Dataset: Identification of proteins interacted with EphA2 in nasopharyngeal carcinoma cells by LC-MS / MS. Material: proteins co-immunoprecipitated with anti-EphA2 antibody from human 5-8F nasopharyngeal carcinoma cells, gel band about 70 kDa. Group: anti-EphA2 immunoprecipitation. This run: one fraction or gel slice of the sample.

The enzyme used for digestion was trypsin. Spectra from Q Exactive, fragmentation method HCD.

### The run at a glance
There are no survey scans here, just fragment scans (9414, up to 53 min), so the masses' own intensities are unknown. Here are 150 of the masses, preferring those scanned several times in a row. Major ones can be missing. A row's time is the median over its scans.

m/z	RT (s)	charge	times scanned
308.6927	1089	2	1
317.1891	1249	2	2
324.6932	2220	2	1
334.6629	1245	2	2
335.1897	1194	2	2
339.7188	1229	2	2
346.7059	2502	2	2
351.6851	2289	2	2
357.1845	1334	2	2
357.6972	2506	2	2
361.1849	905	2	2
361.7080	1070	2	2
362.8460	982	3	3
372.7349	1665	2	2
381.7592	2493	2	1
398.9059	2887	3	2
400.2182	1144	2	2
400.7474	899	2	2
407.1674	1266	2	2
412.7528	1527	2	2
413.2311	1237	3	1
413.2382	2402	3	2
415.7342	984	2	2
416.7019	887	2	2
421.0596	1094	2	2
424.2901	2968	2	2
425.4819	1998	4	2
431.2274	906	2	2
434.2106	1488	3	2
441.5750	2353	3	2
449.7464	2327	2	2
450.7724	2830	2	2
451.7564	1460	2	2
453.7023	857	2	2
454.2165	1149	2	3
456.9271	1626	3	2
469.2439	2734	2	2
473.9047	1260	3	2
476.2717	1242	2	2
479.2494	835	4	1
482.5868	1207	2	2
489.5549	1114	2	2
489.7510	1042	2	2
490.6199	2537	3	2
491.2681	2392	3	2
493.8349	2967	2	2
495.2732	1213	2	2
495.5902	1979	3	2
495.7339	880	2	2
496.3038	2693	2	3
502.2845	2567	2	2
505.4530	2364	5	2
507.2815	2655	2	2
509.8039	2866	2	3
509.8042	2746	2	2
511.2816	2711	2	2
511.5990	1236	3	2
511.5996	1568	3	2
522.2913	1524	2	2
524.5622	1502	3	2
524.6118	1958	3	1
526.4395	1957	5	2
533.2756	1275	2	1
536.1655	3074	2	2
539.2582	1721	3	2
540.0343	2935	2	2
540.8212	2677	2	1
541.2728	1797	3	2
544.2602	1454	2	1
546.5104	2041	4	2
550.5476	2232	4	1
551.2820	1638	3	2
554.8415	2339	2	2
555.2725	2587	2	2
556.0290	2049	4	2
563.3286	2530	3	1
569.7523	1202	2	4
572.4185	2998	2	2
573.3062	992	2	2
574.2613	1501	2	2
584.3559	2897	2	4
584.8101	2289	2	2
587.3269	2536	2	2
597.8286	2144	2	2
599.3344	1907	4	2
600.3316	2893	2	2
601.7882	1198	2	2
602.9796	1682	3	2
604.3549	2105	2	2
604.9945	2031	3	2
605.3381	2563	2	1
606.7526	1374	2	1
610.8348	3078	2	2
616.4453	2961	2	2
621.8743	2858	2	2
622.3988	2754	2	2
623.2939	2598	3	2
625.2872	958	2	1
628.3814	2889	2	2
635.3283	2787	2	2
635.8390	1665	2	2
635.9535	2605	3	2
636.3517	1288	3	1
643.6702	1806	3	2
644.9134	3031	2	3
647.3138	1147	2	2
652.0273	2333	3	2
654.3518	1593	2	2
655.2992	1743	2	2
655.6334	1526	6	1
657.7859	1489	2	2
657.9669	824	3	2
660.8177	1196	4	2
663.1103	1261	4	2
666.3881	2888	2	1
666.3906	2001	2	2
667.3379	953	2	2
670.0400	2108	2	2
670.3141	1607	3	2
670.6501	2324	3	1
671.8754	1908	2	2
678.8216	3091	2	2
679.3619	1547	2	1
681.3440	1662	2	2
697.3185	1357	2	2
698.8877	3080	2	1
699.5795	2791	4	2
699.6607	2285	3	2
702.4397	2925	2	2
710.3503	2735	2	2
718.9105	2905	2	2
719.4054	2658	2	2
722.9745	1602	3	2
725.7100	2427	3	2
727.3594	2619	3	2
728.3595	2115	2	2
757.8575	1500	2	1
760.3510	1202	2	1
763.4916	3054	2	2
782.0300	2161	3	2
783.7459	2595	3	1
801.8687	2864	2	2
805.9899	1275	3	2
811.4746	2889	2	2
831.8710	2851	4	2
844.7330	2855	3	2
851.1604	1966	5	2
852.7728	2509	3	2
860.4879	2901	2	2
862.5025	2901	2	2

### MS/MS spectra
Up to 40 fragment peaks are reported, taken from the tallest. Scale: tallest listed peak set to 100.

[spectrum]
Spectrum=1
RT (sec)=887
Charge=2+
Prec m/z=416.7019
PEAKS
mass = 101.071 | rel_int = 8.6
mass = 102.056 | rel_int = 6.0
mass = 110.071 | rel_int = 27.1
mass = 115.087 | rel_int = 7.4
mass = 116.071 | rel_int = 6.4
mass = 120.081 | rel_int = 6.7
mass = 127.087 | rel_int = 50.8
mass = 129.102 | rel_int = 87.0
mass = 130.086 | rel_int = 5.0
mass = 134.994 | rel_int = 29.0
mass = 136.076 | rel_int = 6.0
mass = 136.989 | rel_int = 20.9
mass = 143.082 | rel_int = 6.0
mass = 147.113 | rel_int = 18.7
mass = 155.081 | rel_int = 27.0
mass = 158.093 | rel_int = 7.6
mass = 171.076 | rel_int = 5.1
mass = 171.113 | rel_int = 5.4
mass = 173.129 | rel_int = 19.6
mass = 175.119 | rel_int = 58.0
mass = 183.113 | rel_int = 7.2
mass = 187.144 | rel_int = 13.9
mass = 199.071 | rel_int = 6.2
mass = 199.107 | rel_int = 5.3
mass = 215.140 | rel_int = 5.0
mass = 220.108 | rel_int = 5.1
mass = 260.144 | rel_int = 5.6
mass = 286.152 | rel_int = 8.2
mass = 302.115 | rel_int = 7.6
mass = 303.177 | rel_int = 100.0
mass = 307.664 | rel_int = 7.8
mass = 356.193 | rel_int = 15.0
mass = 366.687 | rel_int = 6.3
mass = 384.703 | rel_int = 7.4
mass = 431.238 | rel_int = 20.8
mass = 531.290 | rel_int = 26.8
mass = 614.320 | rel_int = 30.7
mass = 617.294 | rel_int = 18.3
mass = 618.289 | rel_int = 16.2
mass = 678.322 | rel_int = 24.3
Interpreted peaks: 101.071: Q immonium, 127.087: a2, 155.081: b2, 158.093: y1-NH3, 175.119: y1, 286.152: y2-NH3, 302.115: b3, 303.177: y2, 384.703: parent-CH4SO²⁺, 531.290: y4, 614.320: y5-CH4SO, 678.322: y5
Assignment: GPM[+15.9949]LDQR (0.45); GPM[+15.9949]IDQR (0.45)
From: Cleavage stimulation factor subunit 2 (CSTF2, P33240) (or a close relative)

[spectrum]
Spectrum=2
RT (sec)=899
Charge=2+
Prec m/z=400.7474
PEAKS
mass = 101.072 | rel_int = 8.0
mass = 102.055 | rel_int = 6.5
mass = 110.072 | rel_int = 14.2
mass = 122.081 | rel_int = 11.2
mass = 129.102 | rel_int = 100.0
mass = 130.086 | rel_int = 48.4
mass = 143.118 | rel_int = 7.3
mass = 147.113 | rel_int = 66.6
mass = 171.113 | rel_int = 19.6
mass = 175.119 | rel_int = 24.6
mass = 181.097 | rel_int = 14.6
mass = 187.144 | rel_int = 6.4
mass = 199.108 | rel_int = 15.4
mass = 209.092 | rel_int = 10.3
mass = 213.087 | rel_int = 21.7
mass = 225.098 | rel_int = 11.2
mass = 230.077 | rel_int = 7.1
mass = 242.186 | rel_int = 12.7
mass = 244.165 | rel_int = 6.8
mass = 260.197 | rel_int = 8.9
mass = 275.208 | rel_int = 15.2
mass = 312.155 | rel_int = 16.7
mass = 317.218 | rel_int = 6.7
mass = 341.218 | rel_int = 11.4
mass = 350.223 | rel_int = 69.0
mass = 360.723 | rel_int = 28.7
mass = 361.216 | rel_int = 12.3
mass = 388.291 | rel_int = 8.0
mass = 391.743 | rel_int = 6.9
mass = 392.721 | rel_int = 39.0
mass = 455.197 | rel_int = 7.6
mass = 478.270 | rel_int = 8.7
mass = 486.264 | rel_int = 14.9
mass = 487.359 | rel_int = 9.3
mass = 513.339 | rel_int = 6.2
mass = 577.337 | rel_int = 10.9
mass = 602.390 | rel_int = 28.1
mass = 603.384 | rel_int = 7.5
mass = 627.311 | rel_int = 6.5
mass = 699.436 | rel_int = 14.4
Interpreted peaks: 129.102: y1-H2O, 130.086: y1-NH3, 147.113: y1, 171.113: a2, 181.097: b2-H2O, 199.108: b2, 213.087: int PD, 242.186: int LK, 275.208: y2, 312.155: int PDV, 341.218: y6-H2O²⁺, 350.223: y6²⁺, 388.291: y3, 391.743: parent-H2O²⁺, 487.359: y4, 602.390: y5, 699.436: y6
Assignment: TPDVLKK (0.99)
From: Stress-induced-phosphoprotein 1 (STIP1, P31948)

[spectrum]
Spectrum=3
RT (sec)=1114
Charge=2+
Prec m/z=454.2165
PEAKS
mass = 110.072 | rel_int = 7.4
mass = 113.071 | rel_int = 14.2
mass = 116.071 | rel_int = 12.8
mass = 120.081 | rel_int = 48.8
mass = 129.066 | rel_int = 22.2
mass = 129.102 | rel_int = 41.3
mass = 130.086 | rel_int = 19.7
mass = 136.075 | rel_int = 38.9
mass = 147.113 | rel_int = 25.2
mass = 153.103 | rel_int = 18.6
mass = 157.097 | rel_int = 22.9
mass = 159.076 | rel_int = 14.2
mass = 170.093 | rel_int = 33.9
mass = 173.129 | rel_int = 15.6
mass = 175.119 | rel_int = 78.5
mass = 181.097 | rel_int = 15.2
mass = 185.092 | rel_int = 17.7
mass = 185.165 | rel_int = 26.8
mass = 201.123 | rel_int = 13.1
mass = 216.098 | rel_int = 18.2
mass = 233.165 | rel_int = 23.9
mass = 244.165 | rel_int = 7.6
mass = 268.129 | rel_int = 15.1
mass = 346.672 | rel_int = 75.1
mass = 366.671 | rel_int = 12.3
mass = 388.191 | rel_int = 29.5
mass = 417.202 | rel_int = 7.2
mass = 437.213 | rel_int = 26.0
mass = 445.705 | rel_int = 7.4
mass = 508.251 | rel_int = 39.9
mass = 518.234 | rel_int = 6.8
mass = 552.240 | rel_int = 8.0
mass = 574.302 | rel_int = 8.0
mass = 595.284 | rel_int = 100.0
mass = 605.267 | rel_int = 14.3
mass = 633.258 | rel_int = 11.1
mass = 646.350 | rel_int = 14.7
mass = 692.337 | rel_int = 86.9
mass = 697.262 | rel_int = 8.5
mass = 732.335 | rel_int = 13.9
Interpreted peaks: 120.081: F immonium, 157.097: int PS-CO, 159.076: int GT, 175.119: y1, 185.092: int PS, 216.098: b3, 346.672: y6²⁺, 388.191: y7-H2O²⁺, 437.213: y3, 445.705: parent-NH3²⁺, 508.251: y4, 595.284: y5, 692.337: y6
Assignment: GGTPSAFDR (0.98)
From: ATP-dependent 6-phosphofructokinase, liver type (PFKL, P17858) (or a close relative)

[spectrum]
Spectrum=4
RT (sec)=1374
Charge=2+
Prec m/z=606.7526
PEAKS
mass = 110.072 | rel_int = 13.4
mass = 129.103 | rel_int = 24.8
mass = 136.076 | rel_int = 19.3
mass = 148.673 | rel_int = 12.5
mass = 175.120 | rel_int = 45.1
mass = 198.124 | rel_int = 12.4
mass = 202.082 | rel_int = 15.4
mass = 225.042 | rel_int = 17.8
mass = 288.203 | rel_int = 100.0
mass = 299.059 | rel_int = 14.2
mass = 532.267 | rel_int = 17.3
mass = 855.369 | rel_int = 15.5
Interpreted peaks: 136.076: Y immonium, 175.120: y1, 202.082: a2, 288.203: y2, 532.267: y4, 855.369: y6
Assignment: NDQC[+57.0215]YEDIR (0.99)
From: Coronin-1B (CORO1B, Q9BR76)

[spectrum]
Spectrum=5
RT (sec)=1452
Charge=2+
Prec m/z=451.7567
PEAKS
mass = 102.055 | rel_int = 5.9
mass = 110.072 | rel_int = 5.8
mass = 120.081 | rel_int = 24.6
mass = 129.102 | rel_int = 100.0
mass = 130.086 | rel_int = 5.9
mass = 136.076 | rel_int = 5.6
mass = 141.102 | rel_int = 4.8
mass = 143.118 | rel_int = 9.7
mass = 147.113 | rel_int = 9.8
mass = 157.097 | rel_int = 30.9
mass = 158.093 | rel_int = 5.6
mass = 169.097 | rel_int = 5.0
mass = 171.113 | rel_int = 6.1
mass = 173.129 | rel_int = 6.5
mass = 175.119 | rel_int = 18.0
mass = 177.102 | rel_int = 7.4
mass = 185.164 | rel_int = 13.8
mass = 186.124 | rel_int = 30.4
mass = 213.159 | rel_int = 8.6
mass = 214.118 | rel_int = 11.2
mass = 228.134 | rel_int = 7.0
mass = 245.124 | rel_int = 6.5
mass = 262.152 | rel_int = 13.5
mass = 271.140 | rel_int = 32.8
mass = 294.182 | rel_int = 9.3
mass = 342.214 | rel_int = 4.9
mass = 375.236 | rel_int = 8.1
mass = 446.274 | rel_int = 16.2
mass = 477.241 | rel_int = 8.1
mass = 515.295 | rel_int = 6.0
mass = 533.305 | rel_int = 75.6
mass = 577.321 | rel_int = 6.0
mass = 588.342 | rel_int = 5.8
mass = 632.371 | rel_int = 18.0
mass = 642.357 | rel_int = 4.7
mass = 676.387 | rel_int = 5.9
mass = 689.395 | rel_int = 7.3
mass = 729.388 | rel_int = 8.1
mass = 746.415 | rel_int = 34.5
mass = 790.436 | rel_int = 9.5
Interpreted peaks: 129.102: a2, 157.097: b2, 158.093: y1-NH3, 175.119: y1, 186.124: int VN-CO, 214.118: int VN, 245.124: y2-NH3, 262.152: y2, 271.140: b3, 375.236: y3, 446.274: y4, 515.295: y5-H2O, 533.305: y5, 632.371: y6, 729.388: y7-NH3, 746.415: y7
Assignment: GVNVSALSR (0.99)
From: V-type proton ATPase catalytic subunit A (ATP6V1A, P38606)

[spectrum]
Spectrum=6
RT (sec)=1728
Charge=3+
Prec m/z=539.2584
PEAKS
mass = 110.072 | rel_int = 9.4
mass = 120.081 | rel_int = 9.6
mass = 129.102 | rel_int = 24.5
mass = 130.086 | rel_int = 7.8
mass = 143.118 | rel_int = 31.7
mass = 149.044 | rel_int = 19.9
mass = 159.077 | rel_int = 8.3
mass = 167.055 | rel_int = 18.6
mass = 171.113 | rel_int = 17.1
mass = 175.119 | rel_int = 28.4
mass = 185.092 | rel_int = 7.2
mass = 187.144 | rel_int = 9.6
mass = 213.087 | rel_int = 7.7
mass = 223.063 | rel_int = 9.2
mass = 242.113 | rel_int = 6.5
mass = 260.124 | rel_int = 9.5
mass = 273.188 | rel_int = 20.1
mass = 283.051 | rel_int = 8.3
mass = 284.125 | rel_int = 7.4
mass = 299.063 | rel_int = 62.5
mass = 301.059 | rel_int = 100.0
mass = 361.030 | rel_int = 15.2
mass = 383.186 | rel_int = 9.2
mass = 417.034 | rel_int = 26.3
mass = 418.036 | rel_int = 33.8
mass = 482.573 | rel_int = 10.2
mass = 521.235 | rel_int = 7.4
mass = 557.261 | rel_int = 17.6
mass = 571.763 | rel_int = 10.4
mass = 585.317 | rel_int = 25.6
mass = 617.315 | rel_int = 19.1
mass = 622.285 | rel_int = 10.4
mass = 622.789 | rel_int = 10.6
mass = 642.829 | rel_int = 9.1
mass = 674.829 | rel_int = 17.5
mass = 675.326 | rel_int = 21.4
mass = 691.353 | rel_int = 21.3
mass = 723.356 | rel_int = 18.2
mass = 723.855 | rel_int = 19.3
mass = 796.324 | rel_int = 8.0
Interpreted peaks: 110.072: H immonium, 120.081: F immonium, 159.077: b2, 175.119: y1, 242.113: b3-H2O, 260.124: b3, 383.186: y6²⁺, 521.235: y8²⁺, 557.261: y4, 571.763: y9²⁺, 622.285: y10²⁺, 622.789: y10²⁺ M+1
Assignment: TGTITTFEHAHNMR (0.99)
From: Elongation factor 2 (EEF2, P13639)

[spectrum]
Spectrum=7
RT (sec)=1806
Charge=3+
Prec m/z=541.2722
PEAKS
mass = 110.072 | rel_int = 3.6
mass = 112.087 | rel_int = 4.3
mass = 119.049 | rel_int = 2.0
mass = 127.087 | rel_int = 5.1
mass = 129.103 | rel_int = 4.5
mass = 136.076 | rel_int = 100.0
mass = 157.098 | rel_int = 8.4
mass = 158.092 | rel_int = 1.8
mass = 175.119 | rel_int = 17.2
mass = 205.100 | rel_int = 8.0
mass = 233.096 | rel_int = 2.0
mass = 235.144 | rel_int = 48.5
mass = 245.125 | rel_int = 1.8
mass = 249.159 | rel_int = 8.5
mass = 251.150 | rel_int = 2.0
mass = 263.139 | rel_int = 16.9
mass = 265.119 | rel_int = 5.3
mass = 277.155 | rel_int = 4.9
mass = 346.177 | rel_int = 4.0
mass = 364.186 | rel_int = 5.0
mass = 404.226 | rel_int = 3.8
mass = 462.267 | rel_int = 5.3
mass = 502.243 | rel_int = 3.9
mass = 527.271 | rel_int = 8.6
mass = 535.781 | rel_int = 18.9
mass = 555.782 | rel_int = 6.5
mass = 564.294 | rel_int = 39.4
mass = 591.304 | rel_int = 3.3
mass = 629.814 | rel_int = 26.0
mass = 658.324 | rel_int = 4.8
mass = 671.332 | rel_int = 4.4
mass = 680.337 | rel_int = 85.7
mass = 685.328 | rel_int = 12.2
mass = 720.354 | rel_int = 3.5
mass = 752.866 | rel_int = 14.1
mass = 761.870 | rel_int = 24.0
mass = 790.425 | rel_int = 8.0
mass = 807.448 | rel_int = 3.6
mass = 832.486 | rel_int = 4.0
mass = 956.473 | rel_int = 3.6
Interpreted peaks: 112.087: R-NH3 immonium, 136.076: Y immonium, 158.092: y1-NH3, 175.119: y1, 205.100: int TM-CO, 233.096: int TM, 235.144: a2, 263.139: b2, 265.119: int YT, 346.177: b3-H2O, 364.186: b3, 462.267: y4, 527.271: y9-NH3²⁺, 535.781: y9²⁺, 555.782: y10-NH3²⁺, 564.294: y10²⁺, 591.304: y5, 629.814: y11²⁺, 671.332: y12-H2O²⁺, 680.337: y12²⁺, 720.354: y6, 752.866: y13-H2O²⁺, 761.870: y13²⁺, 956.473: y8-NH3
Assignment: VYTMGPPREELSSR (0.99)

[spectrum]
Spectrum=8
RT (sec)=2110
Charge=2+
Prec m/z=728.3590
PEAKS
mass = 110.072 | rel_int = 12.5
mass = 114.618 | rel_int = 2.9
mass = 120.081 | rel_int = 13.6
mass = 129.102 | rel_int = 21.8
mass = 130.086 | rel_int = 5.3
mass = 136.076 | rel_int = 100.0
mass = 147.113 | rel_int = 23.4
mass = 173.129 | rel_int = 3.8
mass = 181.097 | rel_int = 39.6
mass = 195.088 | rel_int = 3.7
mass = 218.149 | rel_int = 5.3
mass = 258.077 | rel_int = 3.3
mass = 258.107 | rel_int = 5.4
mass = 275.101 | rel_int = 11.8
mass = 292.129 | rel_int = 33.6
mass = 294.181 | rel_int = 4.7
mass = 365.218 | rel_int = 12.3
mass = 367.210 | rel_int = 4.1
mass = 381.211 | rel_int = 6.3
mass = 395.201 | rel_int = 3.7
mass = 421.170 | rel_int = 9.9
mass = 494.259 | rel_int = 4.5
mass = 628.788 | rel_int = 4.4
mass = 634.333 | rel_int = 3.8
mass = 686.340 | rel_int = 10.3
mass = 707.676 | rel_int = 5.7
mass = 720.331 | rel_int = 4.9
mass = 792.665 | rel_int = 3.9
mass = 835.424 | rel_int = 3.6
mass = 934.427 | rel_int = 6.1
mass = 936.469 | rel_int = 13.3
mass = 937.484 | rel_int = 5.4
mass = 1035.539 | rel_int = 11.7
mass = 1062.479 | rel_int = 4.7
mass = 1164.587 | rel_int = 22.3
Interpreted peaks: 120.081: F immonium, 129.102: y1-H2O, 130.086: y1-NH3, 136.076: Y immonium, 147.113: y1, 218.149: y2, 258.107: int QE, 275.101: b2-NH3, 292.129: b2, 365.218: y3, 421.170: b3, 494.259: y4, 835.424: y7, 936.469: y8, 1035.539: y9, 1164.587: y10
Assignment: YQEVTNNLEFAK (0.99)
From: Caprin-1 (CAPRIN1, Q14444)

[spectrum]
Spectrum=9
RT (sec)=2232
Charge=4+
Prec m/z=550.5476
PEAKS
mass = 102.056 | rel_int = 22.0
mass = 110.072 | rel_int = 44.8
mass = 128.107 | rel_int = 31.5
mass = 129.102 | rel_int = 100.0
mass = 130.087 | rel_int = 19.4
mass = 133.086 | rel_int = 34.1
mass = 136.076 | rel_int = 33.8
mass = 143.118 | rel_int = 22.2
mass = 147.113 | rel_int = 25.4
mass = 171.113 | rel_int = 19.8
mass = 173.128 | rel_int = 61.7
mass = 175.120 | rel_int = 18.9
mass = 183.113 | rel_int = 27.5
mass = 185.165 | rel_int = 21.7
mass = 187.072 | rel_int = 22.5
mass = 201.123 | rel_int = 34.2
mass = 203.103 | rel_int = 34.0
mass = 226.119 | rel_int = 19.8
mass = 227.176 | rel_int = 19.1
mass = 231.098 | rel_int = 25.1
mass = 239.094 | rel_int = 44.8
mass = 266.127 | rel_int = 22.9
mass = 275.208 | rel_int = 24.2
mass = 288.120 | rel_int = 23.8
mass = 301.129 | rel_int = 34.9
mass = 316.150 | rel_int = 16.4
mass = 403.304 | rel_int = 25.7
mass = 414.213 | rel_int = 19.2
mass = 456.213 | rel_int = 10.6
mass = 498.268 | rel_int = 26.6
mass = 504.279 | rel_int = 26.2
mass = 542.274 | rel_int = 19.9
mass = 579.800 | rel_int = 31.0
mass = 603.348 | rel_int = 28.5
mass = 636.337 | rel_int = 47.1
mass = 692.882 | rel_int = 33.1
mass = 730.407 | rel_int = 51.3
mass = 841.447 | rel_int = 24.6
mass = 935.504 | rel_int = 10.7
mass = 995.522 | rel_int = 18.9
Interpreted peaks: 102.056: E immonium, 110.072: H immonium, 129.102: y1-H2O, 130.087: y1-NH3, 136.076: Y immonium, 143.118: int GL-CO, 147.113: y1, 171.113: int GL, 173.128: a2, 183.113: b2-H2O, 187.072: int EG, 201.123: b2, 203.103: int TE-CO, 226.119: int QP, 227.176: int IL, 231.098: int TE, 275.208: y2, 288.120: int TEG, 301.129: int YH, 316.150: int TDV, 403.304: y3, 414.213: int LYH, 498.268: y8²⁺, 542.274: int LYHQ, 579.800: y9²⁺, 636.337: y10²⁺, 692.882: y11²⁺, 730.407: y6, 841.447: y7-NH3, 935.504: y16²⁺, 995.522: y8
Assignment: VTEGLTDVILYHQPDDKKK (0.99)
From: Heterogeneous nuclear ribonucleoprotein Q (SYNCRIP, O60506)

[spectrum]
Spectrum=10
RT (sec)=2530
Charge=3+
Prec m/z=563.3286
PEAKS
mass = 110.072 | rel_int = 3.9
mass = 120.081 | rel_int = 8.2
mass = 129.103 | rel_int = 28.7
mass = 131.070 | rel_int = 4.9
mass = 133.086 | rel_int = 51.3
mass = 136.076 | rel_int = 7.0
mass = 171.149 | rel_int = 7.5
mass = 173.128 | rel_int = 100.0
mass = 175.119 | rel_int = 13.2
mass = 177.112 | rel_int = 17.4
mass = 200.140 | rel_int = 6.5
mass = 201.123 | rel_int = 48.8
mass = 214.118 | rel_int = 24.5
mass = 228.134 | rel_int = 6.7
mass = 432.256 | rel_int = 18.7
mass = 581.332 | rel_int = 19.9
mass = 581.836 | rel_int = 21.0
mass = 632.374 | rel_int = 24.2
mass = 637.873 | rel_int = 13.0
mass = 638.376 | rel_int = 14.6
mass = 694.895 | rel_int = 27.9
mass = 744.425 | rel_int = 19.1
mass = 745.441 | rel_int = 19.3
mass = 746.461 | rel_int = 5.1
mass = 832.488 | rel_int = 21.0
Interpreted peaks: 173.128: a2, 175.119: y1, 200.140: int NL-CO, 201.123: b2, 214.118: int VN, 228.134: int NL, 432.256: y4, 581.332: y12²⁺, 581.836: y12²⁺ M+1, 632.374: y6, 637.873: y13²⁺, 638.376: y13²⁺ M+1, 694.895: y14²⁺, 744.425: y15²⁺, 832.488: y8
Assignment: SLVNLGGSKSISISVAR (0.99)
From: Keratin, type II cytoskeletal 1 (KRT1, P04264) (or a close relative), a common contaminant

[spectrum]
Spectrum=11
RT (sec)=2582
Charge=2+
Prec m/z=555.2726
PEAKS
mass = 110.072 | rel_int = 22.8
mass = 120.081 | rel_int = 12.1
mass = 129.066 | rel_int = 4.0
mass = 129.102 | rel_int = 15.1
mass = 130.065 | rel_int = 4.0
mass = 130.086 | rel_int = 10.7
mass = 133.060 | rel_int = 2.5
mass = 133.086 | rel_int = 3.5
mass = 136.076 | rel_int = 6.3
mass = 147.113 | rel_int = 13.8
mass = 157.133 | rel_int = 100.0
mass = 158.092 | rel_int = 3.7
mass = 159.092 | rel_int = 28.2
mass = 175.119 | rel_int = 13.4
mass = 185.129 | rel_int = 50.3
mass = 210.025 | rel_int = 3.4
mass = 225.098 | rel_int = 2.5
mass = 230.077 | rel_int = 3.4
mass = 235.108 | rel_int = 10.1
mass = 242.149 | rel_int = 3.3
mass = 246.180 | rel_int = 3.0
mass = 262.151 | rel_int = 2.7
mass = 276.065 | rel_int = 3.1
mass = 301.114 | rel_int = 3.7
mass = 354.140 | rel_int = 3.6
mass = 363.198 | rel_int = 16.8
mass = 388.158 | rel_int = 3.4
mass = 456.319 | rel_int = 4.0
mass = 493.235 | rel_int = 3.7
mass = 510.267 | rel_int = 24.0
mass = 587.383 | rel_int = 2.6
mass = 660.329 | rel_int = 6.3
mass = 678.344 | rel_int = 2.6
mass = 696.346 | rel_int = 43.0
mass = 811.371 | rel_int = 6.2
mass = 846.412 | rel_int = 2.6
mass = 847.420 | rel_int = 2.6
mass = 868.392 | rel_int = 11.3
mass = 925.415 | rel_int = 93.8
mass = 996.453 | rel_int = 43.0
Interpreted peaks: 120.081: F immonium, 129.066: int AG, 157.133: a2, 158.092: y1-NH3, 159.092: W immonium, 175.119: y1, 185.129: b2, 230.077: int GGD, 242.149: b3, 262.151: y2, 301.114: int AGGD, 363.198: y3, 493.235: y4-NH3, 510.267: y4, 696.346: y5, 811.371: y6, 868.392: y7, 925.415: y8, 996.453: y9
Assignment: LAGGDWFTSR (0.99)
From: Serine/threonine-protein phosphatase 2A 65 kDa regulatory subunit A alpha isoform (PPP2R1A, P30153)

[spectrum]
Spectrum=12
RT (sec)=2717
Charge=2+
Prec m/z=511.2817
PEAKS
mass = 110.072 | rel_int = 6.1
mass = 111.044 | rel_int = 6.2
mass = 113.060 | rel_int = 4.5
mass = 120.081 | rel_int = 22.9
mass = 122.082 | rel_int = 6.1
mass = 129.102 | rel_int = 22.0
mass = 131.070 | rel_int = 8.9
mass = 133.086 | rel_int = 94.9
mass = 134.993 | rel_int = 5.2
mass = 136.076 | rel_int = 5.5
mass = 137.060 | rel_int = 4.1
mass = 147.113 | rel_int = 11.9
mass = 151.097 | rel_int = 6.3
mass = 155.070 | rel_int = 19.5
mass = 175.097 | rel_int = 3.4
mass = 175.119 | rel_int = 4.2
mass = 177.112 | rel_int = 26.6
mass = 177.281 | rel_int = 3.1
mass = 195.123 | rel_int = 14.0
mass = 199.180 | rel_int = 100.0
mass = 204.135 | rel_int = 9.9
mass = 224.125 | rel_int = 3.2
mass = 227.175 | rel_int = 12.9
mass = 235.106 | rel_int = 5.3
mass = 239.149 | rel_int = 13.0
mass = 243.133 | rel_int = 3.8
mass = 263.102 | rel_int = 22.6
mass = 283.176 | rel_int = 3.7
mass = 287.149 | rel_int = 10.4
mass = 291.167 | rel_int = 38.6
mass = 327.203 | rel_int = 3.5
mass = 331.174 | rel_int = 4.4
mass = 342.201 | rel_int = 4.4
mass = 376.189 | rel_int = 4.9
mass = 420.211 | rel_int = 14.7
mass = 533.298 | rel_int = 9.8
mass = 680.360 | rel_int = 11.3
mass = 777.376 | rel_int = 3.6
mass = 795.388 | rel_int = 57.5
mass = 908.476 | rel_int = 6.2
Interpreted peaks: 120.081: F immonium, 129.102: y1-H2O, 147.113: y1, 199.180: a2, 204.135: y2, 227.175: b2, 235.106: int DF-CO, 243.133: int LE, 263.102: int DF, 291.167: y3, 342.201: b3, 376.189: int IDF, 420.211: y4, 533.298: y5, 680.360: y6, 777.376: y7-H2O, 795.388: y7, 908.476: y8
Assignment: LIDFLESGK (0.99)
From: Probable ATP-dependent RNA helicase DDX17 (DDX17, Q92841)

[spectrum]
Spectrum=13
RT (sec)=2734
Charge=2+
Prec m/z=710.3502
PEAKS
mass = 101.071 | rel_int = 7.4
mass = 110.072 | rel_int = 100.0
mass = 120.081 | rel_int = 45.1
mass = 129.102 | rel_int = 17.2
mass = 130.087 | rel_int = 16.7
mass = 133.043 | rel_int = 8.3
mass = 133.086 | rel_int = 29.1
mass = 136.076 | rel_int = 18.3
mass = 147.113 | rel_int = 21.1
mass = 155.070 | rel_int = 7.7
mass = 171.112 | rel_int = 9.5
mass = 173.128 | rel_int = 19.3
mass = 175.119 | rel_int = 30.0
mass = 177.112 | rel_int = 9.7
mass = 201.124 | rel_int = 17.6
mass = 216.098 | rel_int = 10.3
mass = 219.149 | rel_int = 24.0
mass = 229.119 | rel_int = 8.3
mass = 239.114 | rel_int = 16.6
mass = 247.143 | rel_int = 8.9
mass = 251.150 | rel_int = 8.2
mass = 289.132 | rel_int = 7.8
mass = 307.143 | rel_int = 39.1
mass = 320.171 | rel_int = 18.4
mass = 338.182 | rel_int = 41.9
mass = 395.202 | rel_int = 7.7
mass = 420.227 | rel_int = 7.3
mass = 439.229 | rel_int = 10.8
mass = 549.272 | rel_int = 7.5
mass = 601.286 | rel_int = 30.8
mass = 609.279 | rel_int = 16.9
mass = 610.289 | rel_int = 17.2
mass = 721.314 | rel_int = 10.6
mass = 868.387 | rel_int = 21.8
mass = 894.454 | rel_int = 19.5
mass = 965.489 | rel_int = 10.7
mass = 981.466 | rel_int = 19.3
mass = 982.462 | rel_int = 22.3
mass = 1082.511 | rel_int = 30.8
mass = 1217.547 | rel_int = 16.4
Interpreted peaks: 110.072: H immonium, 120.081: F immonium, 129.102: y1-H2O, 130.087: y1-NH3, 133.043: C(cam) immonium, 147.113: y1, 173.128: a2, 201.124: b2, 239.114: int HT, 251.150: int LH, 289.132: y2-H2O, 307.143: y2, 320.171: b3-H2O, 338.182: b3, 420.227: y3, 439.229: b4, 549.272: y4, 601.286: y10-H2O²⁺, 610.289: y10²⁺, 721.314: y6, 868.387: y7, 981.466: y8, 982.462: b9-H2O, 1082.511: y9
Assignment: SLHTLFGDELC[+57.0215]K (0.99)
From: Albumin (ALB, P02769, Bos taurus), a common contaminant

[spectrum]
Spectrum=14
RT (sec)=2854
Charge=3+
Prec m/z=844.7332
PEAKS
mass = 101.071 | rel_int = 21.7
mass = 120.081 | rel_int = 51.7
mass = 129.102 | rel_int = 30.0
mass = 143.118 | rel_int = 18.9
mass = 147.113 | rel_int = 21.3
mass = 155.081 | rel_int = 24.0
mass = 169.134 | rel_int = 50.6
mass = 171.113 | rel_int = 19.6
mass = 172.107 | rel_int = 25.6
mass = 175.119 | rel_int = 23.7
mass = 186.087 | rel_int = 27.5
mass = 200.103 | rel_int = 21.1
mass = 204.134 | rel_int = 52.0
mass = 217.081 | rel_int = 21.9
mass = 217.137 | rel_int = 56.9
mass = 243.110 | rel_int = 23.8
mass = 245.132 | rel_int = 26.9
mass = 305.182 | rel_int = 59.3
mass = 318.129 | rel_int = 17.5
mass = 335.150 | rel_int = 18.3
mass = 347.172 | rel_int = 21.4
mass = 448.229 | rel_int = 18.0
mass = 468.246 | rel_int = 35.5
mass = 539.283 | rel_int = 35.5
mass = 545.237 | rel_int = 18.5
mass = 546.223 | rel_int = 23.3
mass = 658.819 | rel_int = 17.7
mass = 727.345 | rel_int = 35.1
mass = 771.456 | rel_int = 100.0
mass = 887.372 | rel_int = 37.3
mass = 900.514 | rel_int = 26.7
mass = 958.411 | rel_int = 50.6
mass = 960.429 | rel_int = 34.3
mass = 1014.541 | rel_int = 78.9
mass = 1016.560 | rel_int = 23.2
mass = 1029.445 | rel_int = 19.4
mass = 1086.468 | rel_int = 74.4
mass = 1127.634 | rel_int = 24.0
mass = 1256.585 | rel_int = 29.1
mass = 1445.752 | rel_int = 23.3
Interpreted peaks: 101.071: a1, 120.081: F immonium, 129.102: y1-H2O, 143.118: int VA-CO, 147.113: y1, 171.113: int VA, 172.107: a2, 186.087: int GQ, 200.103: b2, 204.134: y2, 217.081: int TD, 243.110: int GQG, 305.182: y3, 347.172: b3, 468.246: y4, 539.283: y5, 545.237: b5-H2O, 546.223: b5-NH3, 727.345: y7, 887.372: y8, 958.411: y9, 1029.445: y10, 1086.468: y11, 1256.585: y13
Assignment: QAFTDVATGSLGQGLGAAC[+57.0215]GMAYTGK (0.99)
From: Transketolase (TKT, P29401)

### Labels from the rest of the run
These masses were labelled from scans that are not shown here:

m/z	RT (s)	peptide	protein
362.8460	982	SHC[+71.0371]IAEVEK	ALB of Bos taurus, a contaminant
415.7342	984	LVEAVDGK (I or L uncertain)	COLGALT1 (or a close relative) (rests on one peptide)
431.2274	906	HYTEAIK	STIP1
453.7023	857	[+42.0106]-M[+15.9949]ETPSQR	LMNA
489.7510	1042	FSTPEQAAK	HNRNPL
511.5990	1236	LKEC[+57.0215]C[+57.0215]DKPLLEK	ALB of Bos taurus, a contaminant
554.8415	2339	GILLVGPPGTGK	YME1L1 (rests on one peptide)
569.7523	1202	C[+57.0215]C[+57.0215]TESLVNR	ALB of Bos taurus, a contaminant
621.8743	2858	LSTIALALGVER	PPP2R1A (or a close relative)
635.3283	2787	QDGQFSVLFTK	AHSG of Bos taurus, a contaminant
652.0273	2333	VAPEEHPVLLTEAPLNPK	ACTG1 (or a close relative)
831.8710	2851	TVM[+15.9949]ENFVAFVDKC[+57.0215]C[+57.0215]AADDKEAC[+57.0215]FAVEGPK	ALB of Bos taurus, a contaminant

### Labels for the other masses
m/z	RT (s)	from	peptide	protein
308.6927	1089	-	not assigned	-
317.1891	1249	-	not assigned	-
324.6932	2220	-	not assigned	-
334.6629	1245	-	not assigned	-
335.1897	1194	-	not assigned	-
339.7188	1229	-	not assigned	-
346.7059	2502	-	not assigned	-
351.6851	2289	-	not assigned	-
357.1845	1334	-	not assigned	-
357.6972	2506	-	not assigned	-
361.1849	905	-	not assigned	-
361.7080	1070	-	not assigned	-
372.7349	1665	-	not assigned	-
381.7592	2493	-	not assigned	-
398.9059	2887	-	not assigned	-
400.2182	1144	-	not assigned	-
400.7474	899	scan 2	TPDVLKK	STIP1
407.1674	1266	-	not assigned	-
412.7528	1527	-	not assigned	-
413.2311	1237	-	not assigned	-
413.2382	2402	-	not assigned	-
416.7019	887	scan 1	GPM[+15.9949]LDQR (I or L uncertain)	CSTF2 (or a close relative)
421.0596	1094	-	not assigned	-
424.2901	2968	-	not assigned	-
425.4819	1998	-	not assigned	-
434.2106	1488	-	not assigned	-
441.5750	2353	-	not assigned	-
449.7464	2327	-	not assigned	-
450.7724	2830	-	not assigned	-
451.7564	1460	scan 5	GVNVSALSR	ATP6V1A
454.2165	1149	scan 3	GGTPSAFDR	PFKL (or a close relative)
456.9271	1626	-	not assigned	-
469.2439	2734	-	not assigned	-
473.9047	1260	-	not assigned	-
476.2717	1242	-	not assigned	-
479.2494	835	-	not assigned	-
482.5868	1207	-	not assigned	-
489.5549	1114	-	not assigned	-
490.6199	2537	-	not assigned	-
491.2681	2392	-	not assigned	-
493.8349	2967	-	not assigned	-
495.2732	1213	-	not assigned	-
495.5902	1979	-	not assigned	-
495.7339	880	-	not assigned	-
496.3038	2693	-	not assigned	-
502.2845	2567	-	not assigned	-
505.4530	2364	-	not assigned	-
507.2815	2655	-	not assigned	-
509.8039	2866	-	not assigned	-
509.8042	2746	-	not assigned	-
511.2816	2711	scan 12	LIDFLESGK	DDX17
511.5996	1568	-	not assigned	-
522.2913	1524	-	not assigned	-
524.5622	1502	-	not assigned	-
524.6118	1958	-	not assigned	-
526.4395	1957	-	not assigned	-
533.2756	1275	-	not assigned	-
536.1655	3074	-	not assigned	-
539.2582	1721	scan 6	TGTITTFEHAHNMR	EEF2
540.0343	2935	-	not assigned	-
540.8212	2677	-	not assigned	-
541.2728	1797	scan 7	VYTMGPPREELSSR	-
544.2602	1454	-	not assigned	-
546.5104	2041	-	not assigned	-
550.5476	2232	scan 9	VTEGLTDVILYHQPDDKKK	SYNCRIP
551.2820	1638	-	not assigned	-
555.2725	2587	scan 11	LAGGDWFTSR	PPP2R1A
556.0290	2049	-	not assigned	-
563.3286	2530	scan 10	SLVNLGGSKSISISVAR	KRT1 (or a close relative), a contaminant
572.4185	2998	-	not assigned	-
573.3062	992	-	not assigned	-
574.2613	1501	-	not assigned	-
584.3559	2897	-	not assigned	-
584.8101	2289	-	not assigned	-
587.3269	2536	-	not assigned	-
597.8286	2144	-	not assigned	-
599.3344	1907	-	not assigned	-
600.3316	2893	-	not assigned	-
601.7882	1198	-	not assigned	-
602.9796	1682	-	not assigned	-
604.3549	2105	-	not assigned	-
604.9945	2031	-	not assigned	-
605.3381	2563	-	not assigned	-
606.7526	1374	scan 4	NDQC[+57.0215]YEDIR	CORO1B
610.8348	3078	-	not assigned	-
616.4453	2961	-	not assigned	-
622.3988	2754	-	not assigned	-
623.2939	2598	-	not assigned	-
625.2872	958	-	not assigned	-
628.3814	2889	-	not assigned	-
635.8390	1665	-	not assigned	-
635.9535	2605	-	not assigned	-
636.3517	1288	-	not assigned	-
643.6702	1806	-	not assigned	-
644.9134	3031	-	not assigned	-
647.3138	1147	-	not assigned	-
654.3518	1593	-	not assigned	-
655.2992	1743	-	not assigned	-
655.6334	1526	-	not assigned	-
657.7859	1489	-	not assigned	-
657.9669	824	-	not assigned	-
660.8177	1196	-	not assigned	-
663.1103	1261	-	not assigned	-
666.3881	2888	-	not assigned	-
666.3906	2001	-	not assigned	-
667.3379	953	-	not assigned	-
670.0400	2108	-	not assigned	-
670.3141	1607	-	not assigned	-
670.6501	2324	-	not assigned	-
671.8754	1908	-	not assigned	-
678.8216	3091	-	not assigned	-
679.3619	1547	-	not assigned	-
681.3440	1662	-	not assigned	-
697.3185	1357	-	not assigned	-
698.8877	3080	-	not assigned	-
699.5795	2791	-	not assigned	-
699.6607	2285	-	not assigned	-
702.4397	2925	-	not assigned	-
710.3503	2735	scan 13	SLHTLFGDELC[+57.0215]K	ALB of Bos taurus, a contaminant
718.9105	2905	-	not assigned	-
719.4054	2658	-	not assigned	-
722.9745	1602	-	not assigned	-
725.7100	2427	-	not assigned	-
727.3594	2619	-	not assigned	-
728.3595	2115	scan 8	YQEVTNNLEFAK	CAPRIN1
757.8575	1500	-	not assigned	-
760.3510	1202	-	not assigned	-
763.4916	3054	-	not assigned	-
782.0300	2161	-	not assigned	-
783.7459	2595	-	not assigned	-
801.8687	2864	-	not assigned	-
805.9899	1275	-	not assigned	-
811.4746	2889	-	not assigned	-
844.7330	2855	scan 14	QAFTDVATGSLGQGLGAAC[+57.0215]GMAYTGK	TKT
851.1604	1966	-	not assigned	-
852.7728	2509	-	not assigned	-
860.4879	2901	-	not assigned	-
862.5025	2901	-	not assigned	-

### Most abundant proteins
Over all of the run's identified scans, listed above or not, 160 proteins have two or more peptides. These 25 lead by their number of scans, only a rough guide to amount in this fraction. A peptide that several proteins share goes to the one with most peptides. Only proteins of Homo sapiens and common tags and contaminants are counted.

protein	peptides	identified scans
Albumin (ALB, P02769, Bos taurus), a common contaminant	73	156
Heat shock cognate 71 kDa protein (HSPA8, P11142)	39	67
Keratin, type II cytoskeletal 1 (KRT1, P04264), a common contaminant	41	57
Keratin, type II cytoskeletal 2 epidermal (KRT2, P35908), a common contaminant	37	42
Keratin, type I cytoskeletal 10 (KRT10, P13645), a common contaminant	27	41
T-complex protein 1 subunit gamma (CCT3, P49368)	26	39
Stress-induced-phosphoprotein 1 (STIP1, P31948)	28	38
Probable ATP-dependent RNA helicase DDX5 (DDX5, P17844)	27	38
T-complex protein 1 subunit alpha (TCP1, P17987)	24	32
Prelamin-A/C (LMNA, P02545)	26	30
Keratin, type I cytoskeletal 9 (KRT9, P35527), a common contaminant	18	28
60 kDa heat shock protein, mitochondrial (HSPD1, P10809)	18	23
Ras GTPase-activating protein-binding protein 1 (G3BP1, Q13283)	10	22
Heterogeneous nuclear ribonucleoprotein M (HNRNPM, P52272)	15	21
Ras GTPase-activating protein-binding protein 2 (G3BP2, Q9UN86)	14	21
Serine/threonine-protein phosphatase 2A 65 kDa regulatory subunit A alpha isoform (PPP2R1A, P30153)	15	19
Eukaryotic translation initiation factor 3 subunit L (EIF3L, Q9Y262)	15	19
Transketolase (TKT, P29401)	15	18
Annexin A6 (ANXA6, P08133)	17	17
Lamin-B1 (LMNB1, P20700)	15	17
ATPase family AAA domain-containing protein 3A (ATAD3A, Q9NVI7)	15	17
Heterogeneous nuclear ribonucleoprotein K (HNRNPK, P61978)	12	16
Insulin-like growth factor 2 mRNA-binding protein 2 (IGF2BP2, Q9Y6M1)	12	16
Stress-70 protein, mitochondrial (HSPA9, P38646)	13	15
Bifunctional purine biosynthesis protein ATIC (ATIC, P31939)	13	15